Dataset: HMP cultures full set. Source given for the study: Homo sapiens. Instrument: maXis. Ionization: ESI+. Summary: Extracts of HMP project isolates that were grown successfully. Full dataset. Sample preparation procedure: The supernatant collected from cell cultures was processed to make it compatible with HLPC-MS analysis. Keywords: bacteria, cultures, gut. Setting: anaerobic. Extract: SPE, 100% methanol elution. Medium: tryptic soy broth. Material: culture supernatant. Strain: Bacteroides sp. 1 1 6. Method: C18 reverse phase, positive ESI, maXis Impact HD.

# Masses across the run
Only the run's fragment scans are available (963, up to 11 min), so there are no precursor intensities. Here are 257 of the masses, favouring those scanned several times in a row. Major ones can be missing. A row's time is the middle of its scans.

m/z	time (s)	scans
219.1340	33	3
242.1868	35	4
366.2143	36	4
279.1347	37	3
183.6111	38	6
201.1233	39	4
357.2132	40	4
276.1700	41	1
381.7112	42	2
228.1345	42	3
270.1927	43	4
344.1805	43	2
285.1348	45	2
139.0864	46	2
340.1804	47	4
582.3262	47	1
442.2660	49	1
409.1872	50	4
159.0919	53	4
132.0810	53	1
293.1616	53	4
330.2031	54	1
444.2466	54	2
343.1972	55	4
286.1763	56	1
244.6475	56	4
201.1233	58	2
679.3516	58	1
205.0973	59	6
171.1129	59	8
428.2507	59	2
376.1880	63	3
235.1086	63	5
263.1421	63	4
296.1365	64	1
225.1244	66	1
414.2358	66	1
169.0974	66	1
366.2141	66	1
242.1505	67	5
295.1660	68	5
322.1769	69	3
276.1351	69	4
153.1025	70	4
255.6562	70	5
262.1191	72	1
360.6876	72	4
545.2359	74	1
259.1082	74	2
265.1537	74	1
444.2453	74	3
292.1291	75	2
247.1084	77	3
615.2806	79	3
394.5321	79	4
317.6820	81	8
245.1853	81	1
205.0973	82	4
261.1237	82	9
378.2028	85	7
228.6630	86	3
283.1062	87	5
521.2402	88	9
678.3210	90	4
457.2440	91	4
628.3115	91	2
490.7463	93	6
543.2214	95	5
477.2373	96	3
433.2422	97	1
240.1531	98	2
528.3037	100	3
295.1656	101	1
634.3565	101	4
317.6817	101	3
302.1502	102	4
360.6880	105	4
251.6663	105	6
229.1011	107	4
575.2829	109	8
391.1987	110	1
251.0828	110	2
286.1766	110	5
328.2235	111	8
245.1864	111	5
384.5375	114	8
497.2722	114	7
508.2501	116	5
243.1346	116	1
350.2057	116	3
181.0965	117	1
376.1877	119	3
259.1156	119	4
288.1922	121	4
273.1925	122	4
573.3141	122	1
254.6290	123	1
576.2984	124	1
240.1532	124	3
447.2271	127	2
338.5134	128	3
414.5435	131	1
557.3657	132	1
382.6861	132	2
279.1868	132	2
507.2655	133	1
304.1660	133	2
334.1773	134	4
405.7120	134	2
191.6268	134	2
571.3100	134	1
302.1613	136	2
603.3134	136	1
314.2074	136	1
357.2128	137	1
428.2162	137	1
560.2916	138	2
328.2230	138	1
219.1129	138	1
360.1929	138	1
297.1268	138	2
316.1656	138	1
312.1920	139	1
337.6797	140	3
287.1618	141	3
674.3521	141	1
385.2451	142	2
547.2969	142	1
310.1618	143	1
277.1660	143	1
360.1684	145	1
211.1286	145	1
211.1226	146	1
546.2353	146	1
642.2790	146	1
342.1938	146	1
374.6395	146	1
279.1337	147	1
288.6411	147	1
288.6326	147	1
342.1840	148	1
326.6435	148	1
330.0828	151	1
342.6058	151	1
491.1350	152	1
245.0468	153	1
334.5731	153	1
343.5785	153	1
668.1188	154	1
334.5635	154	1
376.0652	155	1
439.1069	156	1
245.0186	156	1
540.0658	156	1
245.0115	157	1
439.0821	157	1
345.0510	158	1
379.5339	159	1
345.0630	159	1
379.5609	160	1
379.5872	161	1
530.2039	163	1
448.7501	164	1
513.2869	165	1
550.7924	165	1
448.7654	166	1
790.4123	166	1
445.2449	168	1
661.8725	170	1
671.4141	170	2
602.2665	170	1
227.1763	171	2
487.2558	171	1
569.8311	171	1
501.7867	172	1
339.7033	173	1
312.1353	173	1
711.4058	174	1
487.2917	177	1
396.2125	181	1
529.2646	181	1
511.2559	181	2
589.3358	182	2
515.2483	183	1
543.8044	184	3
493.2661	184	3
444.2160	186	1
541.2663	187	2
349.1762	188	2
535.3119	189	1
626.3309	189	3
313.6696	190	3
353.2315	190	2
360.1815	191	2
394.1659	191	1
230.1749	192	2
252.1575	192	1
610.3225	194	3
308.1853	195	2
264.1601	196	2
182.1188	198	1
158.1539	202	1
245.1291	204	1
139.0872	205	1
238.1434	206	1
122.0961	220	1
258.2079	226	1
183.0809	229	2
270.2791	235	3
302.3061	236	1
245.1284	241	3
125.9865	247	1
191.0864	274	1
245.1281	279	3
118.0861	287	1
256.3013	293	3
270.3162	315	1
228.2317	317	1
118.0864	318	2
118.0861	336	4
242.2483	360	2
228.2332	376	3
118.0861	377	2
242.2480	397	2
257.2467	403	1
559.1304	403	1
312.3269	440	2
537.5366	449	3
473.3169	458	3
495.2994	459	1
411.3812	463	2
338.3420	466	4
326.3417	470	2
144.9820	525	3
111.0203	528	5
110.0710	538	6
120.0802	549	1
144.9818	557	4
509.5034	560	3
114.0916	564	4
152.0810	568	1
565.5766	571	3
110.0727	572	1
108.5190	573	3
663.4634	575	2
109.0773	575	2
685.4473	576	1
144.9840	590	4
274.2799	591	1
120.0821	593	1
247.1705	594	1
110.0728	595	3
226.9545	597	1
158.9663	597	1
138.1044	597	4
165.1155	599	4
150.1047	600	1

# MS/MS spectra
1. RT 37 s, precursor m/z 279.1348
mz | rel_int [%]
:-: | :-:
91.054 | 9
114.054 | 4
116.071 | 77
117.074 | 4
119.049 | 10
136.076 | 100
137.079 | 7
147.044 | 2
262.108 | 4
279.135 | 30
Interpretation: Putatively tyrosyl-proline (C14H18N2O4, [M+H]+): NC(Cc1ccc(O)cc1)C(=O)N1CCCC1C(=O)O. Compound class: Carboxylic acids and derivatives.
Annotated peaks:
- 279.135: C14H19N2O4+ (precursor)
- 262.108: C14H16NO4+ (NH3 lost)
- 147.044: C9H7O2+ (C5H12N2O2 lost)
- 136.076: C8H10NO+ tyrosine immonium
- 119.049: C8H7O+ (C6H12N2O3 lost)
- 116.071: C5H10NO2+ (piece *N1CCCC1C(=O)O)
- 114.054: C5H8NO2+ (piece *N1CCCC1C(=O)O)
- 91.054: C7H7+ benzyl/tropylium

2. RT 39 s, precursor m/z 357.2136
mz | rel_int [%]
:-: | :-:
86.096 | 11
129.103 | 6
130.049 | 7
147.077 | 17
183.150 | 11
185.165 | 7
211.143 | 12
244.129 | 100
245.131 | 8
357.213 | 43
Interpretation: [M+H]+ of C16H28N4O5; a weak lead is Ile-Pro-Gln, CCC(C)C(N)C(=O)N1CCCC1C(=O)NC(CCC(N)=O)C(=O)O or something close to it.
Possible structures for C16H28N4O5 [M+H]+ (probability):
- Ile-Pro-Gln, CCC(C)C(N)C(=O)N1CCCC1C(=O)NC(CCC(N)=O)C(=O)O: 0.26
- Leu-Pro-Gln, CC(C)CC(N)C(=O)N1CCCC1C(=O)NC(CCC(N)=O)C(=O)O: 0.15
- other: 0.59
Annotated peaks:
- 357.213: C16H29N4O5+ (precursor)
- 244.129: C10H18N3O4+ (C6H11NO lost)
- 211.143: C11H19N2O2+ (C5H10N2O3 lost)
- 185.165: C10H21N2O+ (C6H8N2O4 lost)
- 183.150: C10H19N2O+ (C6H10N2O4 lost)
- 147.077: C5H11N2O3+
- 130.049: C5H8NO3+
- 129.103: C6H13N2O+
- 86.096: C5H12N+

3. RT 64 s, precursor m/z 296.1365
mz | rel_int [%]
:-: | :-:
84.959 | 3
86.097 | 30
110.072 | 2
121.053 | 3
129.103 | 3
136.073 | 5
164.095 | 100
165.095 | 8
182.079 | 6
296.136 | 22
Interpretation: [M+H]+ of C12H17N5O4; a weak lead is n6-ethyladenosine, CCNc1ncnc2c1ncn2C1OC(CO)C(O)C1O or something close to it. Class: Purine nucleosides.
Annotated peaks:
- 296.136: C12H18N5O4+ (precursor)
- 164.095: C9H12N2O+•
- 86.097: C5H12N+

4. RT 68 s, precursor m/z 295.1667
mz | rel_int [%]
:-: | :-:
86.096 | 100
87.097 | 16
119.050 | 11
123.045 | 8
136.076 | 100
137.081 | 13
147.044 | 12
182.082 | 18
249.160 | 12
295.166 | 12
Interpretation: [M+H]+ of C15H22N2O4: H-Leu-Tyr-OH, CC(C)CC(N)C(=O)NC(Cc1ccc(O)cc1)C(=O)O, or an isomer much like it. Class: Carboxylic acids and derivatives.
Possible structures for C15H22N2O4 [M+H]+ (probability):
- H-Leu-Tyr-OH, CC(C)CC(N)C(=O)NC(Cc1ccc(O)cc1)C(=O)O: 0.44
- Ile-Tyr, CCC(C)C(N)C(=O)NC(Cc1ccc(O)cc1)C(=O)O: 0.07
- other: 0.49
Annotated peaks:
- 295.166: C15H23N2O4+ (precursor)
- 249.160: C14H21N2O2+ (CH2O2 lost)
- 182.082: C9H12NO3+ (C6H11NO lost)
- 147.044: C9H7O2+ (C6H16N2O2 lost)
- 136.076: C8H10NO+ (C7H13NO3 lost)
- 86.096: C5H12N+

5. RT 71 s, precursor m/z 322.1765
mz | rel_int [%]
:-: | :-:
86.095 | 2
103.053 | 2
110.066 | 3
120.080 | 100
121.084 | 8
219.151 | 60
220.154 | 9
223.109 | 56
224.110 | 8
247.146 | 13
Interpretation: [M+H]+ of C16H23N3O4; probably Val-Phe-Gly, CC(C)C(N)C(=O)NC(Cc1ccccc1)C(=O)NCC(=O)O or a near isomer. Class: Polypeptides.
Annotated peaks:
- 223.109: C11H15N2O3+ (C5H9NO lost)
- 120.080: C8H10N+

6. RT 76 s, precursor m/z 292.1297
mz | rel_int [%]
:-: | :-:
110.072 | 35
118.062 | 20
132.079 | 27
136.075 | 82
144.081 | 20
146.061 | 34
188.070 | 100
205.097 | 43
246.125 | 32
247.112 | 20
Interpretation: [M+H]+ of C14H17N3O4; probably NC(CO)C(=O)NC(Cc1c[nH]c2ccccc12)C(=O)O or a near isomer. Class: Carboxylic acids and derivatives.
Annotated peaks:
- 246.125: C13H16N3O2+ (CH2O2 lost)
- 205.097: C11H13N2O2+ (C3H5NO2 lost)
- 188.070: C11H10NO2+ (C3H8N2O2 lost)
- 146.061: C9H8NO+ (C5H10N2O3 lost)
- 144.081: C10H10N+ (C4H8N2O4 lost)
- 136.075: C8H10NO+ (C6H8N2O3 lost)
- 132.079: C9H10N+ (C5H8N2O4 lost)
- 110.072: C5H8N3+ (C9H10O4 lost)

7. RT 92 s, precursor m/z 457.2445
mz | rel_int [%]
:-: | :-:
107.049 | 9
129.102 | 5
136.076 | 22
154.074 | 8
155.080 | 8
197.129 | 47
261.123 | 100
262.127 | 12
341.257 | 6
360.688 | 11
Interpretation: [M+H]+ of C24H32N4O5; a weak lead is Mabetailiamide, CC(C)C1NC(=O)C2CCCN2C(=O)C(Cc2ccc(O)cc2)NC(=O)C2CCCN2C1=O or something close to it. Class: Carboxylic acids and derivatives.
Annotated peaks:
- 341.257: C22H33N2O+ (C2N2O4 lost)
- 261.123: C14H17N2O3+ (C10H16N2O2 lost)
- 197.129: C10H17N2O2+
- 155.080: C7H11N2O2+
- 136.076: C8H10NO+
- 129.102: C6H13N2O+
- 107.049: C7H7O+

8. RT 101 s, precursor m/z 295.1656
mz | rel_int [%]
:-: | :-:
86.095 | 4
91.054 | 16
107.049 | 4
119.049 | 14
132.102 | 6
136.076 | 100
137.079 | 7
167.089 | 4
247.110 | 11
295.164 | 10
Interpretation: [M+H]+ of C15H22N2O4: H-Tyr-Leu-OH, CC(C)CC(NC(=O)C(N)Cc1ccc(O)cc1)C(=O)O, or an isomer much like it. Class: Carboxylic acids and derivatives.
Possible structures for C15H22N2O4 [M+H]+ (probability):
- H-Tyr-Leu-OH, CC(C)CC(NC(=O)C(N)Cc1ccc(O)cc1)C(=O)O: 0.39
- H-Tyr-Ile-OH, CCC(C)C(NC(=O)C(N)Cc1ccc(O)cc1)C(=O)O: 0.09
- other: 0.52
Annotated peaks:
- 295.164: C15H23N2O4+ (precursor)
- 136.076: C8H10NO+ (C7H13NO3 lost)
- 132.102: C6H14NO2+ (C9H9NO2 lost)
- 119.049: C8H7O+ (C7H16N2O3 lost)
- 107.049: C7H7O+ (C8H16N2O3 lost)
- 91.054: C7H7+

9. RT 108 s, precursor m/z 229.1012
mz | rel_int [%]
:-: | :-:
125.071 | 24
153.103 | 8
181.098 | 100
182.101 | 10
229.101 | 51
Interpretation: [M+H]+ of C10H16N2O2S; a weak lead is cyclo(methionylpropyl), CSCCC1NC(=O)C2CCCN2C1=O or something close to it.
Annotated peaks:
- 229.101: C10H17N2O2S+ (precursor)
- 181.098: C9H13N2O2+ (CH4S lost)
- 153.103: C8H13N2O+ (C2H4OS lost)
- 125.071: C6H9N2O+ (C4H8OS lost)

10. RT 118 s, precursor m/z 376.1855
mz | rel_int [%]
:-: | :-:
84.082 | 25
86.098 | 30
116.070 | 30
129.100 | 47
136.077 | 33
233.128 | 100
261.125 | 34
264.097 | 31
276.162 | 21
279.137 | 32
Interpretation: [M+H]+ of C19H25N3O5; a weak lead is Pro-Tyr-Pro, O=C(NC(Cc1ccc(O)cc1)C(=O)N1CCCC1C(=O)O)C1CCCN1 or something close to it. This scan alone may not settle the call.
Annotated peaks:
- 279.137: C17H17N3O+•
- 264.097: C12H14N3O4+ (C7H12O lost)
- 261.125: C17H15N3+•
- 233.128: C13H17N2O2+ (C6H9NO3 lost)
- 116.070: C5H10NO2+

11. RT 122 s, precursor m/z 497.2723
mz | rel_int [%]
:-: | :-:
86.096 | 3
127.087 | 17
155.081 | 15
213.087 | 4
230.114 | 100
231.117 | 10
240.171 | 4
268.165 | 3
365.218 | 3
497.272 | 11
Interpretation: [M+H]+ of C22H36N6O7; a weak lead is CCC(C)C(NC(=O)C1CCCN1C(=O)CN)C(=O)N1CCCC1C(=O)NC(CC(N)=O)C(=O)O or something close to it. Class: Polypeptides.
Annotated peaks:
- 497.272: C22H37N6O7+ (precursor)
- 240.171: C12H22N3O2+
- 230.114: C9H16N3O4+
- 155.081: C7H11N2O2+
- 127.087: C6H11N2O+

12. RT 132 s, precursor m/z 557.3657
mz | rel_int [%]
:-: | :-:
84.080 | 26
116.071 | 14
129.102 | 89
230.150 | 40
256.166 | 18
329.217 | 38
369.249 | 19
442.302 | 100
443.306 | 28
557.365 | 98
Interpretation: [M+H]+ of C26H48N6O7; a weak lead is CCC(C)C(NC(=O)C(NC(=O)C(CCCCN)NC(=O)C(N)C(C)O)C(C)C)C(=O)N1CCCC1C(=O)O or something close to it.
Possible structures for C26H48N6O7 [M+H]+ (probability):
- CCC(C)C(NC(=O)C(NC(=O)C(CCCCN)NC(=O)C(N)C(C)O)C(C)C)C(=O)N1CCCC1C(=O)O: 0.16
- other: 0.84
Annotated peaks:
- 557.365: C26H49N6O7+ (precursor)
- 442.302: C21H40N5O5+ (C5H9NO2 lost)
- 369.249: C18H33N4O4+ (C8H16N2O3 lost)
- 329.217: C15H29N4O4+
- 256.166: C12H22N3O3+
- 230.150: C10H20N3O3+
- 129.102: C6H13N2O+
- 116.071: C5H10NO2+
- 84.080: C5H10N+

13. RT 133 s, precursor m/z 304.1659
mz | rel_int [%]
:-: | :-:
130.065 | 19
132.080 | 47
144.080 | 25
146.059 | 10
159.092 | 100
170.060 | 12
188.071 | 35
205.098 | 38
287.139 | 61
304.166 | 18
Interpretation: [M+H]+ of C16H21N3O3; a weak lead is tryptophylvaline, CC(C)C(NC(=O)C(N)Cc1c[nH]c2ccccc12)C(=O)O or something close to it. Class: Carboxylic acids and derivatives.
Annotated peaks:
- 304.166: C16H22N3O3+ (precursor)
- 287.139: C16H19N2O3+ (NH3 lost)
- 205.098: C11H13N2O2+ (C5H9NO lost)
- 188.071: C11H10NO2+ (C5H12N2O lost)
- 170.060: C11H8NO+ (C5H14N2O2 lost)
- 159.092: C10H11N2+ (C6H11NO3 lost)
- 146.059: C9H8NO+ (C7H14N2O2 lost)
- 144.080: C10H10N+ (C6H12N2O3 lost)
- 132.080: C9H10N+ (C7H12N2O3 lost)
- 130.065: C9H8N+ (C7H14N2O3 lost)

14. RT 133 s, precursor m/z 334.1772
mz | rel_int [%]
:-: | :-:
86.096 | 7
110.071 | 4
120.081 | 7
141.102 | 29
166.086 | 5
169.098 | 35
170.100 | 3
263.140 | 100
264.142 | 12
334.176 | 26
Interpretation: [M+H]+ of C17H23N3O4; probably Ala-Pro-Phe, CC(N)C(=O)N1CCCC1C(=O)NC(Cc1ccccc1)C(=O)O or a near isomer. Class: Polypeptides.
Annotated peaks:
- 334.176: C17H24N3O4+ (precursor)
- 263.140: C14H19N2O3+ (C3H5NO lost)
- 169.098: C8H13N2O2+ (C9H11NO2 lost)
- 166.086: C9H12NO2+ (C8H12N2O2 lost)
- 141.102: C7H13N2O+ (C10H11NO3 lost)
- 120.081: C8H10N+
- 86.096: C5H12N+

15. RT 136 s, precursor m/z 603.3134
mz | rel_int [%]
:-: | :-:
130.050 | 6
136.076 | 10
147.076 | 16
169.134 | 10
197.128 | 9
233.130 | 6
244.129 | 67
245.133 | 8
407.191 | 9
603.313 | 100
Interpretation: [M+H]+ of C29H42N6O8; probably CC(C)C(N)C(=O)N1CCCC1C(=O)NC(Cc1ccc(O)cc1)C(=O)N1CCCC1C(=O)NC(CCC(N)=O)C(=O)O or a near isomer. Class: Polypeptides.
Annotated peaks:
- 603.313: C29H43N6O8+ (precursor)
- 407.191: C19H27N4O6+ (C10H16N2O2 lost)
- 244.129: C10H18N3O4+
- 233.130: C13H17N2O2+
- 197.128: C10H17N2O2+
- 169.134: C9H17N2O+
- 147.076: C5H11N2O3+
- 136.076: C8H10NO+
- 130.050: C5H8NO3+

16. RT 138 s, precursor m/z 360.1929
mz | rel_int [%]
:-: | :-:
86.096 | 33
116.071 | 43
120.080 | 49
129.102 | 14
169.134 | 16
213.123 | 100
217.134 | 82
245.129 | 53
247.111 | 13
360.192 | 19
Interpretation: [M+H]+ of C19H25N3O4; probably Phe-Pro-Pro, NC(Cc1ccccc1)C(=O)N1CCCC1C(=O)N1CCCC1C(=O)O or a near isomer. Class: Polypeptides.
Annotated peaks:
- 360.192: C19H26N3O4+ (precursor)
- 247.111: C18H15O+
- 245.129: C14H17N2O2+ (C5H9NO2 lost)
- 217.134: C13H17N2O+ (C6H9NO3 lost)
- 213.123: C10H17N2O3+ (C9H9NO lost)
- 169.134: C9H17N2O+ (C10H9NO3 lost)
- 129.102: C6H13N2O+
- 120.080: C8H10N+
- 116.071: C5H10NO2+
- 86.096: C5H12N+

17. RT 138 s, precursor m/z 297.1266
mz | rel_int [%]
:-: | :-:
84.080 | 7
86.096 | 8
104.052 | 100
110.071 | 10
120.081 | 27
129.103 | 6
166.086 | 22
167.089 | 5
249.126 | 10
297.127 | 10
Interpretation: [M+H]+ of C14H20N2O3S; a weak lead is H-Met-Phe-OH, CSCCC(N)C(=O)NC(Cc1ccccc1)C(=O)O or something close to it.
Annotated peaks:
- 297.127: C14H21N2O3S+ (precursor)
- 166.086: C9H12NO2+ (C5H9NOS lost)
- 129.103: C6H13N2O+ (C8H8O2S lost)
- 120.081: C8H10N+ (C6H11NO3S lost)
- 104.052: C4H10NS+ (C10H11NO3 lost)
- 86.096: C5H12N+
- 84.080: C5H10N+

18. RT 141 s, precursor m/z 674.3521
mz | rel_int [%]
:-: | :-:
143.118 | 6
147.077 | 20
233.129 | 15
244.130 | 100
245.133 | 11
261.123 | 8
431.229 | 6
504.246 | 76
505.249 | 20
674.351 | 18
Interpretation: [M+H]+ of C32H47N7O9; a weak lead is CC(N)C(=O)NC(C(=O)N1CCCC1C(=O)NC(Cc1ccc(O)cc1)C(=O)N1CCCC1C(=O)NC(CCC(N)=O)C(=O)O)C(C)C or something close to it.
Annotated peaks:
- 674.351: C32H48N7O9+ (precursor)
- 261.123: C14H17N2O3+
- 233.129: C13H17N2O2+
- 147.077: C5H11N2O3+
- 143.118: C7H15N2O+

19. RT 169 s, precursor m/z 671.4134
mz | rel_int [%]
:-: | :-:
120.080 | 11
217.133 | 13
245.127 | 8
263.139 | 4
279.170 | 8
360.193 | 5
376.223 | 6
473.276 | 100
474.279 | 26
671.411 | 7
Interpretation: [M+H]+ of C35H54N6O7; a weak lead is CC(C)CC(NC(=O)C(Cc1ccccc1)NC(=O)C1CCCN1C(=O)C1CCCN1C(=O)C(NC(=O)C(N)C(C)C)C(C)C)C(=O)O or something close to it. Class: Polypeptides.
Annotated peaks:
- 671.411: C35H55N6O7+ (precursor)
- 473.276: C25H37N4O5+ (C10H18N2O2 lost)
- 376.223: C20H30N3O4+
- 279.170: C15H23N2O3+
- 245.127: C14H17N2O2+
- 217.133: C13H17N2O+
- 120.080: C8H10N+

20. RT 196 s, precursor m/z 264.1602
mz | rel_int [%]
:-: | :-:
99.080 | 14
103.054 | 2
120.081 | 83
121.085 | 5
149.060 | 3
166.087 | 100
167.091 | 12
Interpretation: C15H21NO3, seen as [M+H]+. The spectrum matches Phe-C6:0, CCCCCC(=O)NC(Cc1ccccc1)C(=O)O (MSI level 2).
Annotated peaks:
- 166.087: C9H12NO2+ (piece *NC(Cc1ccccc1)C(=O)O)
- 149.060: C9H9O2+ (piece *C(Cc1ccccc1)C(=O)O)
- 120.081: C8H10N+ phenylalanine immonium
- 103.054: C8H7+ (C7H15NO3 lost)
- 99.080: C6H11O+ (piece *C(=O)CCCCC)

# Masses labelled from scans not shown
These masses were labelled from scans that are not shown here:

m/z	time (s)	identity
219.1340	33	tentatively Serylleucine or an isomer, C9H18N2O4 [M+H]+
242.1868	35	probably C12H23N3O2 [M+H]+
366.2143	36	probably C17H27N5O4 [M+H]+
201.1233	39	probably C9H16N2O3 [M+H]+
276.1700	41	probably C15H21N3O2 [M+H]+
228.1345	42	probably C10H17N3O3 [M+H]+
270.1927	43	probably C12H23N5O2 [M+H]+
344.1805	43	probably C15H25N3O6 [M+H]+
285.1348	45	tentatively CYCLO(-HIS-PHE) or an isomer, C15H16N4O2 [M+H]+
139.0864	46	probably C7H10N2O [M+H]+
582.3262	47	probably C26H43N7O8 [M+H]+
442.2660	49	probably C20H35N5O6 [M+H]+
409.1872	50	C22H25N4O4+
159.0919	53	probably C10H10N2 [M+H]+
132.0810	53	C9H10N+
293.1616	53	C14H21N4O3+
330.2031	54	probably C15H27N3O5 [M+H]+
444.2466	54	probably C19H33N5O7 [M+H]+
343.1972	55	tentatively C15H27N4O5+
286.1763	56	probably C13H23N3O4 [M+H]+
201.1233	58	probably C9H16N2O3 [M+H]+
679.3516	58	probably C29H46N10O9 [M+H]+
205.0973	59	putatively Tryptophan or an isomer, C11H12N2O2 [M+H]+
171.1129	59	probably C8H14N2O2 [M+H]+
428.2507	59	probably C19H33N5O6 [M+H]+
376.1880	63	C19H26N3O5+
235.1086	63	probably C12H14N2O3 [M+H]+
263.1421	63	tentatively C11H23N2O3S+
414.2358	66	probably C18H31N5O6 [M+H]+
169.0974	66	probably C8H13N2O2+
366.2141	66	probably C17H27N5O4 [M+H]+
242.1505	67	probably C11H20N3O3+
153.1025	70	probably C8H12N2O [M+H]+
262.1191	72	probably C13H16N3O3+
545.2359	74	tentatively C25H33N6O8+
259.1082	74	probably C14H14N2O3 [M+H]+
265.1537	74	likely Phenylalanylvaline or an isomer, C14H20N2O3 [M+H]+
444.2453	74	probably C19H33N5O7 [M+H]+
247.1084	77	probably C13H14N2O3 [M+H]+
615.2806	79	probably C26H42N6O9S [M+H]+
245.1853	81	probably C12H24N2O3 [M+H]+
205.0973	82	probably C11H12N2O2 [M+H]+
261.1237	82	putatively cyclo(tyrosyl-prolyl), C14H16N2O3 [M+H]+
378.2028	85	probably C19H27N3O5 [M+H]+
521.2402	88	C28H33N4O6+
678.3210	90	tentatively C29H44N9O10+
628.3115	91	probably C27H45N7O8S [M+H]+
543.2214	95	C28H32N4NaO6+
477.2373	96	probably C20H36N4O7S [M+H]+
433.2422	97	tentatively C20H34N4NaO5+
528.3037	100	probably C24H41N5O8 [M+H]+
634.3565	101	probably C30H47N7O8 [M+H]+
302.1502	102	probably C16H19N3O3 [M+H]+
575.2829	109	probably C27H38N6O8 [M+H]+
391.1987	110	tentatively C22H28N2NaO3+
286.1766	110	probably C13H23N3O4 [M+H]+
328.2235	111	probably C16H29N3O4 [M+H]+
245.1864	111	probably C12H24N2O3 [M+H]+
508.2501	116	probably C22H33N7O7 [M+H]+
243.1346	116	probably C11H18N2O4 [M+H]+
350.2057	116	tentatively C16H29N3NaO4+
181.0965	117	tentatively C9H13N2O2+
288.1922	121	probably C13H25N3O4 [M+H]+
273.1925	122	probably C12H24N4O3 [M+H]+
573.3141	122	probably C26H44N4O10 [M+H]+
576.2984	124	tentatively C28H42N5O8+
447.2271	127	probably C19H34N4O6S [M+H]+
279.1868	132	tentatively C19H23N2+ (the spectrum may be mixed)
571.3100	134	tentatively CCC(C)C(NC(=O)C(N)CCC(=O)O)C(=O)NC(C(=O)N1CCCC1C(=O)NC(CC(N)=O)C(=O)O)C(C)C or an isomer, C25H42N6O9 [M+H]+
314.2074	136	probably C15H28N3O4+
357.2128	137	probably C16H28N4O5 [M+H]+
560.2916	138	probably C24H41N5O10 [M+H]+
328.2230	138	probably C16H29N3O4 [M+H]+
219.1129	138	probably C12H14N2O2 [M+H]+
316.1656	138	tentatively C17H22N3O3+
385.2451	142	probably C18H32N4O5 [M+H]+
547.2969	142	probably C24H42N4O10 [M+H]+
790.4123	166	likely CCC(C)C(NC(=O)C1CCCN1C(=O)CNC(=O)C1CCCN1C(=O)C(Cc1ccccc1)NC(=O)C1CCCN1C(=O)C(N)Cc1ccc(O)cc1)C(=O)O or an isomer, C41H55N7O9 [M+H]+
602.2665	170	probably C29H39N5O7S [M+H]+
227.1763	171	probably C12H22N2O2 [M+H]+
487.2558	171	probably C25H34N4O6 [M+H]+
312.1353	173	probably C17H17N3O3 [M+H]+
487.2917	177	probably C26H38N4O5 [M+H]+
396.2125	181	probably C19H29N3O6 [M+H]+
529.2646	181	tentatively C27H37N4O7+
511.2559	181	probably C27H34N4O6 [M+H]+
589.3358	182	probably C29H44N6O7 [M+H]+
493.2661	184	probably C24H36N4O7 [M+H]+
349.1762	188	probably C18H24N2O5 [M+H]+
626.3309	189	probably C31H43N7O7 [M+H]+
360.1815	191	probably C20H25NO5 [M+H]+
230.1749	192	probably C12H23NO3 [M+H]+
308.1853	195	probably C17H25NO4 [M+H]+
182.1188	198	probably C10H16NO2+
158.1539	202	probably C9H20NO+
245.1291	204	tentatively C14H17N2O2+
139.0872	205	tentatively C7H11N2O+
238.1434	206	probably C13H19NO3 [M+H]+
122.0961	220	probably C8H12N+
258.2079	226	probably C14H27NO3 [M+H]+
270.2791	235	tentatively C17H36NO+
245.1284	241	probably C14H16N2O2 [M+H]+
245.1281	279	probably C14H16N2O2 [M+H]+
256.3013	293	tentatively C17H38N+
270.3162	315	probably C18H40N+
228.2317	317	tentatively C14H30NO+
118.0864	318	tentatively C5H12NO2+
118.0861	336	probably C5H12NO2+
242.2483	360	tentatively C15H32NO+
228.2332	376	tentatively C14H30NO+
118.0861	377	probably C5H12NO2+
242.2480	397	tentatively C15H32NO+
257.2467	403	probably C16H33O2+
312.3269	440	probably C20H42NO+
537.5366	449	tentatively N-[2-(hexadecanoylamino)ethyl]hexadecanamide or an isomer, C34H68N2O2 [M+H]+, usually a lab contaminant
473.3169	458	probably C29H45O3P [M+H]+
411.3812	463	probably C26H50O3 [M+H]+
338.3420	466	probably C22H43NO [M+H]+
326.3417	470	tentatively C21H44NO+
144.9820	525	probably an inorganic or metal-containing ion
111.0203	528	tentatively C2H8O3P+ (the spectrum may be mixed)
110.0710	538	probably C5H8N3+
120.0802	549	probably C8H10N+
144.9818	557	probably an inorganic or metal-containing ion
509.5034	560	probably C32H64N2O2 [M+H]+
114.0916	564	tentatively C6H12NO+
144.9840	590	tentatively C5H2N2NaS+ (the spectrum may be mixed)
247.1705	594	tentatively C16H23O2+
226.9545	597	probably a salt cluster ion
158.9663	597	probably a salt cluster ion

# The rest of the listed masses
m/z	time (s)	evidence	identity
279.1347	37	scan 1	putatively tyrosyl-proline, C14H18N2O4 [M+H]+
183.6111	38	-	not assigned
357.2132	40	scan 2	tentatively Ile-Pro-Gln or an isomer, C16H28N4O5 [M+H]+
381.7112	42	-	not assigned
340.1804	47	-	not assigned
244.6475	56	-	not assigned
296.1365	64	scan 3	tentatively n6-ethyladenosine or an isomer, C12H17N5O4 [M+H]+
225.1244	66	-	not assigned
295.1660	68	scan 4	H-Leu-Tyr-OH or an isomer, C15H22N2O4 [M+H]+
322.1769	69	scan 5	likely Val-Phe-Gly or an isomer, C16H23N3O4 [M+H]+
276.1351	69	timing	probably [M+NH4]+ of the molecule that gives 259.1082 (C14H14N2O3)
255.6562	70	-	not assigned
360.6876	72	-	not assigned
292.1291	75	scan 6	likely NC(CO)C(=O)NC(Cc1c[nH]c2ccccc12)C(=O)O or an isomer, C14H17N3O4 [M+H]+
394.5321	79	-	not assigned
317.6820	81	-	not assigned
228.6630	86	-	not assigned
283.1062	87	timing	probably [M+Na]+ of the molecule that gives 261.1237 (putatively cyclo(tyrosyl-prolyl))
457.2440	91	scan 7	tentatively Mabetailiamide or an isomer, C24H32N4O5 [M+H]+
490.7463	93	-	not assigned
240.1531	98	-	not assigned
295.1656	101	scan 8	H-Tyr-Leu-OH or an isomer, C15H22N2O4 [M+H]+
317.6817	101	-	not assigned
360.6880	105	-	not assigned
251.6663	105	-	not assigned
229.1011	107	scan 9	tentatively cyclo(methionylpropyl) or an isomer, C10H16N2O2S [M+H]+
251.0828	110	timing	probably [M+Na]+ of the molecule that gives 229.1011 (tentatively cyclo(methionylpropyl) or an isomer)
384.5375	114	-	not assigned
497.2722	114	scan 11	tentatively CCC(C)C(NC(=O)C1CCCN1C(=O)CN)C(=O)N1CCCC1C(=O)NC(CC(N)=O)C(=O)O or an isomer, C22H36N6O7 [M+H]+
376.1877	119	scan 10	tentatively Pro-Tyr-Pro or an isomer, C19H25N3O5 [M+H]+
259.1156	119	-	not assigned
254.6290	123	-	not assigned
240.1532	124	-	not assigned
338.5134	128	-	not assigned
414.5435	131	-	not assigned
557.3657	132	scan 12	tentatively CCC(C)C(NC(=O)C(NC(=O)C(CCCCN)NC(=O)C(N)C(C)O)C(C)C)C(=O)N1CCCC1C(=O)O or an isomer, C26H48N6O7 [M+H]+
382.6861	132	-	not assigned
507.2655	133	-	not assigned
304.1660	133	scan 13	tentatively tryptophylvaline or an isomer, C16H21N3O3 [M+H]+
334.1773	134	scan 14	likely Ala-Pro-Phe or an isomer, C17H23N3O4 [M+H]+
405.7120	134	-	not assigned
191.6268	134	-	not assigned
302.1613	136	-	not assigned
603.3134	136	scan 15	likely CC(C)C(N)C(=O)N1CCCC1C(=O)NC(Cc1ccc(O)cc1)C(=O)N1CCCC1C(=O)NC(CCC(N)=O)C(=O)O or an isomer, C29H42N6O8 [M+H]+
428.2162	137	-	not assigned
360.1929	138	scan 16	likely Phe-Pro-Pro or an isomer, C19H25N3O4 [M+H]+
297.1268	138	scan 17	tentatively H-Met-Phe-OH or an isomer, C14H20N2O3S [M+H]+
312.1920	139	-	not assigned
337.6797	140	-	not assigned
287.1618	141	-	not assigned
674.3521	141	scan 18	tentatively CC(N)C(=O)NC(C(=O)N1CCCC1C(=O)NC(Cc1ccc(O)cc1)C(=O)N1CCCC1C(=O)NC(CCC(N)=O)C(=O)O)C(C)C or an isomer, C32H47N7O9 [M+H]+
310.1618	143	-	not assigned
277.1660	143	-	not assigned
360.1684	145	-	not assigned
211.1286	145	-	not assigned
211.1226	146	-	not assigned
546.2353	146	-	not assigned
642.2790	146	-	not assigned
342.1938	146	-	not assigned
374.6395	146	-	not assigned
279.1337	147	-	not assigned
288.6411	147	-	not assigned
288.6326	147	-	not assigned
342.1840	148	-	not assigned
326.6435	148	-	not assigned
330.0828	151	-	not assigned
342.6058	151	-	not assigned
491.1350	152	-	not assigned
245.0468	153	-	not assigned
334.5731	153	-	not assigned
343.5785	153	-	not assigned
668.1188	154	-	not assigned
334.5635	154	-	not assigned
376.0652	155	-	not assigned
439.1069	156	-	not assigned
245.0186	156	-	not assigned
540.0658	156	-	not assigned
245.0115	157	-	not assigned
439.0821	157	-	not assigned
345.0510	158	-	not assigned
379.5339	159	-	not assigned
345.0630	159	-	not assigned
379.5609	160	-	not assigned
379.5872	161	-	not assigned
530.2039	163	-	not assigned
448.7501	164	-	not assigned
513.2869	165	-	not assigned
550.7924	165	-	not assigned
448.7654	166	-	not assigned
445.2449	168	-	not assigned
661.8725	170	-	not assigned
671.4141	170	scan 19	tentatively CC(C)CC(NC(=O)C(Cc1ccccc1)NC(=O)C1CCCN1C(=O)C1CCCN1C(=O)C(NC(=O)C(N)C(C)C)C(C)C)C(=O)O or an isomer, C35H54N6O7 [M+H]+
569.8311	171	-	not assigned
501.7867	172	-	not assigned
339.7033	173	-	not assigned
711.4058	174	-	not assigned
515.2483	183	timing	probably [M+Na]+ of the molecule that gives 493.2661 (C24H36N4O7)
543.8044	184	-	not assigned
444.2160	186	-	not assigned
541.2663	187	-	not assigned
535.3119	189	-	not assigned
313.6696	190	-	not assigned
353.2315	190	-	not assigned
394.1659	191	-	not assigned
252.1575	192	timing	probably [M+Na]+ of the molecule that gives 230.1749 (C12H23NO3)
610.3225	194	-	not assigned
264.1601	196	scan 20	putatively Phe-C6:0, C15H21NO3 [M+H]+
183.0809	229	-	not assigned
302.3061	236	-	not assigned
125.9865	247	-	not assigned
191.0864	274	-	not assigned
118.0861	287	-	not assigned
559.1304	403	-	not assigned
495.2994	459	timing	probably [M+Na]+ of the molecule that gives 473.3169 (C29H45O3P)
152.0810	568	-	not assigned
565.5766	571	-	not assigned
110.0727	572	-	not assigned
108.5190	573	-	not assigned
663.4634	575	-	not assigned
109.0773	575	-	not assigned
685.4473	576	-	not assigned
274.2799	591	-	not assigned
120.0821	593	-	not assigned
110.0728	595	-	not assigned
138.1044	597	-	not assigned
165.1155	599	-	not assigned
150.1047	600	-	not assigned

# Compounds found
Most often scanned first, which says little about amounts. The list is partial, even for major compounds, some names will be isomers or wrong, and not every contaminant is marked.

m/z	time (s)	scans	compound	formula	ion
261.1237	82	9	putatively cyclo(tyrosyl-prolyl)	C14H16N2O3	[M+H]+
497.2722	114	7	tentatively CCC(C)C(NC(=O)C1CCCN1C(=O)CN)C(=O)N1CCCC1C(=O)NC(CC(N)=O)C(=O)O or an isomer	C22H36N6O7	[M+H]+
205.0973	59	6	putatively Tryptophan or an isomer	C11H12N2O2	[M+H]+
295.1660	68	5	H-Leu-Tyr-OH or an isomer	C15H22N2O4	[M+H]+
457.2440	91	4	tentatively Mabetailiamide or an isomer	C24H32N4O5	[M+H]+
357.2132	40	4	tentatively Ile-Pro-Gln or an isomer	C16H28N4O5	[M+H]+
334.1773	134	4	likely Ala-Pro-Phe or an isomer	C17H23N3O4	[M+H]+
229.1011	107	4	tentatively cyclo(methionylpropyl) or an isomer	C10H16N2O2S	[M+H]+
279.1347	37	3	putatively tyrosyl-proline	C14H18N2O4	[M+H]+
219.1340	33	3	tentatively Serylleucine or an isomer	C9H18N2O4	[M+H]+
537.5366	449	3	tentatively N-[2-(hexadecanoylamino)ethyl]hexadecanamide or an isomer, usually a lab contaminant	C34H68N2O2	[M+H]+
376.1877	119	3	tentatively Pro-Tyr-Pro or an isomer	C19H25N3O5	[M+H]+
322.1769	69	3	likely Val-Phe-Gly or an isomer	C16H23N3O4	[M+H]+
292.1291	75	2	likely NC(CO)C(=O)NC(Cc1c[nH]c2ccccc12)C(=O)O or an isomer	C14H17N3O4	[M+H]+
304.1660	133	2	tentatively tryptophylvaline or an isomer	C16H21N3O3	[M+H]+
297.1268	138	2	tentatively H-Met-Phe-OH or an isomer	C14H20N2O3S	[M+H]+
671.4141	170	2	tentatively CC(C)CC(NC(=O)C(Cc1ccccc1)NC(=O)C1CCCN1C(=O)C1CCCN1C(=O)C(NC(=O)C(N)C(C)C)C(C)C)C(=O)O or an isomer	C35H54N6O7	[M+H]+
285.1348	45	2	tentatively CYCLO(-HIS-PHE) or an isomer	C15H16N4O2	[M+H]+
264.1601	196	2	putatively Phe-C6:0	C15H21NO3	[M+H]+
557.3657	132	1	tentatively CCC(C)C(NC(=O)C(NC(=O)C(CCCCN)NC(=O)C(N)C(C)O)C(C)C)C(=O)N1CCCC1C(=O)O or an isomer	C26H48N6O7	[M+H]+
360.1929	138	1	likely Phe-Pro-Pro or an isomer	C19H25N3O4	[M+H]+
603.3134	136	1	likely CC(C)C(N)C(=O)N1CCCC1C(=O)NC(Cc1ccc(O)cc1)C(=O)N1CCCC1C(=O)NC(CCC(N)=O)C(=O)O or an isomer	C29H42N6O8	[M+H]+
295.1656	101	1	H-Tyr-Leu-OH or an isomer	C15H22N2O4	[M+H]+
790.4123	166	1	likely CCC(C)C(NC(=O)C1CCCN1C(=O)CNC(=O)C1CCCN1C(=O)C(Cc1ccccc1)NC(=O)C1CCCN1C(=O)C(N)Cc1ccc(O)cc1)C(=O)O or an isomer	C41H55N7O9	[M+H]+
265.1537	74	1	likely Phenylalanylvaline or an isomer	C14H20N2O3	[M+H]+
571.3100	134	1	tentatively CCC(C)C(NC(=O)C(N)CCC(=O)O)C(=O)NC(C(=O)N1CCCC1C(=O)NC(CC(N)=O)C(=O)O)C(C)C or an isomer	C25H42N6O9	[M+H]+
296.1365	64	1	tentatively n6-ethyladenosine or an isomer	C12H17N5O4	[M+H]+
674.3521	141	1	tentatively CC(N)C(=O)NC(C(=O)N1CCCC1C(=O)NC(Cc1ccc(O)cc1)C(=O)N1CCCC1C(=O)NC(CCC(N)=O)C(=O)O)C(C)C or an isomer	C32H47N7O9	[M+H]+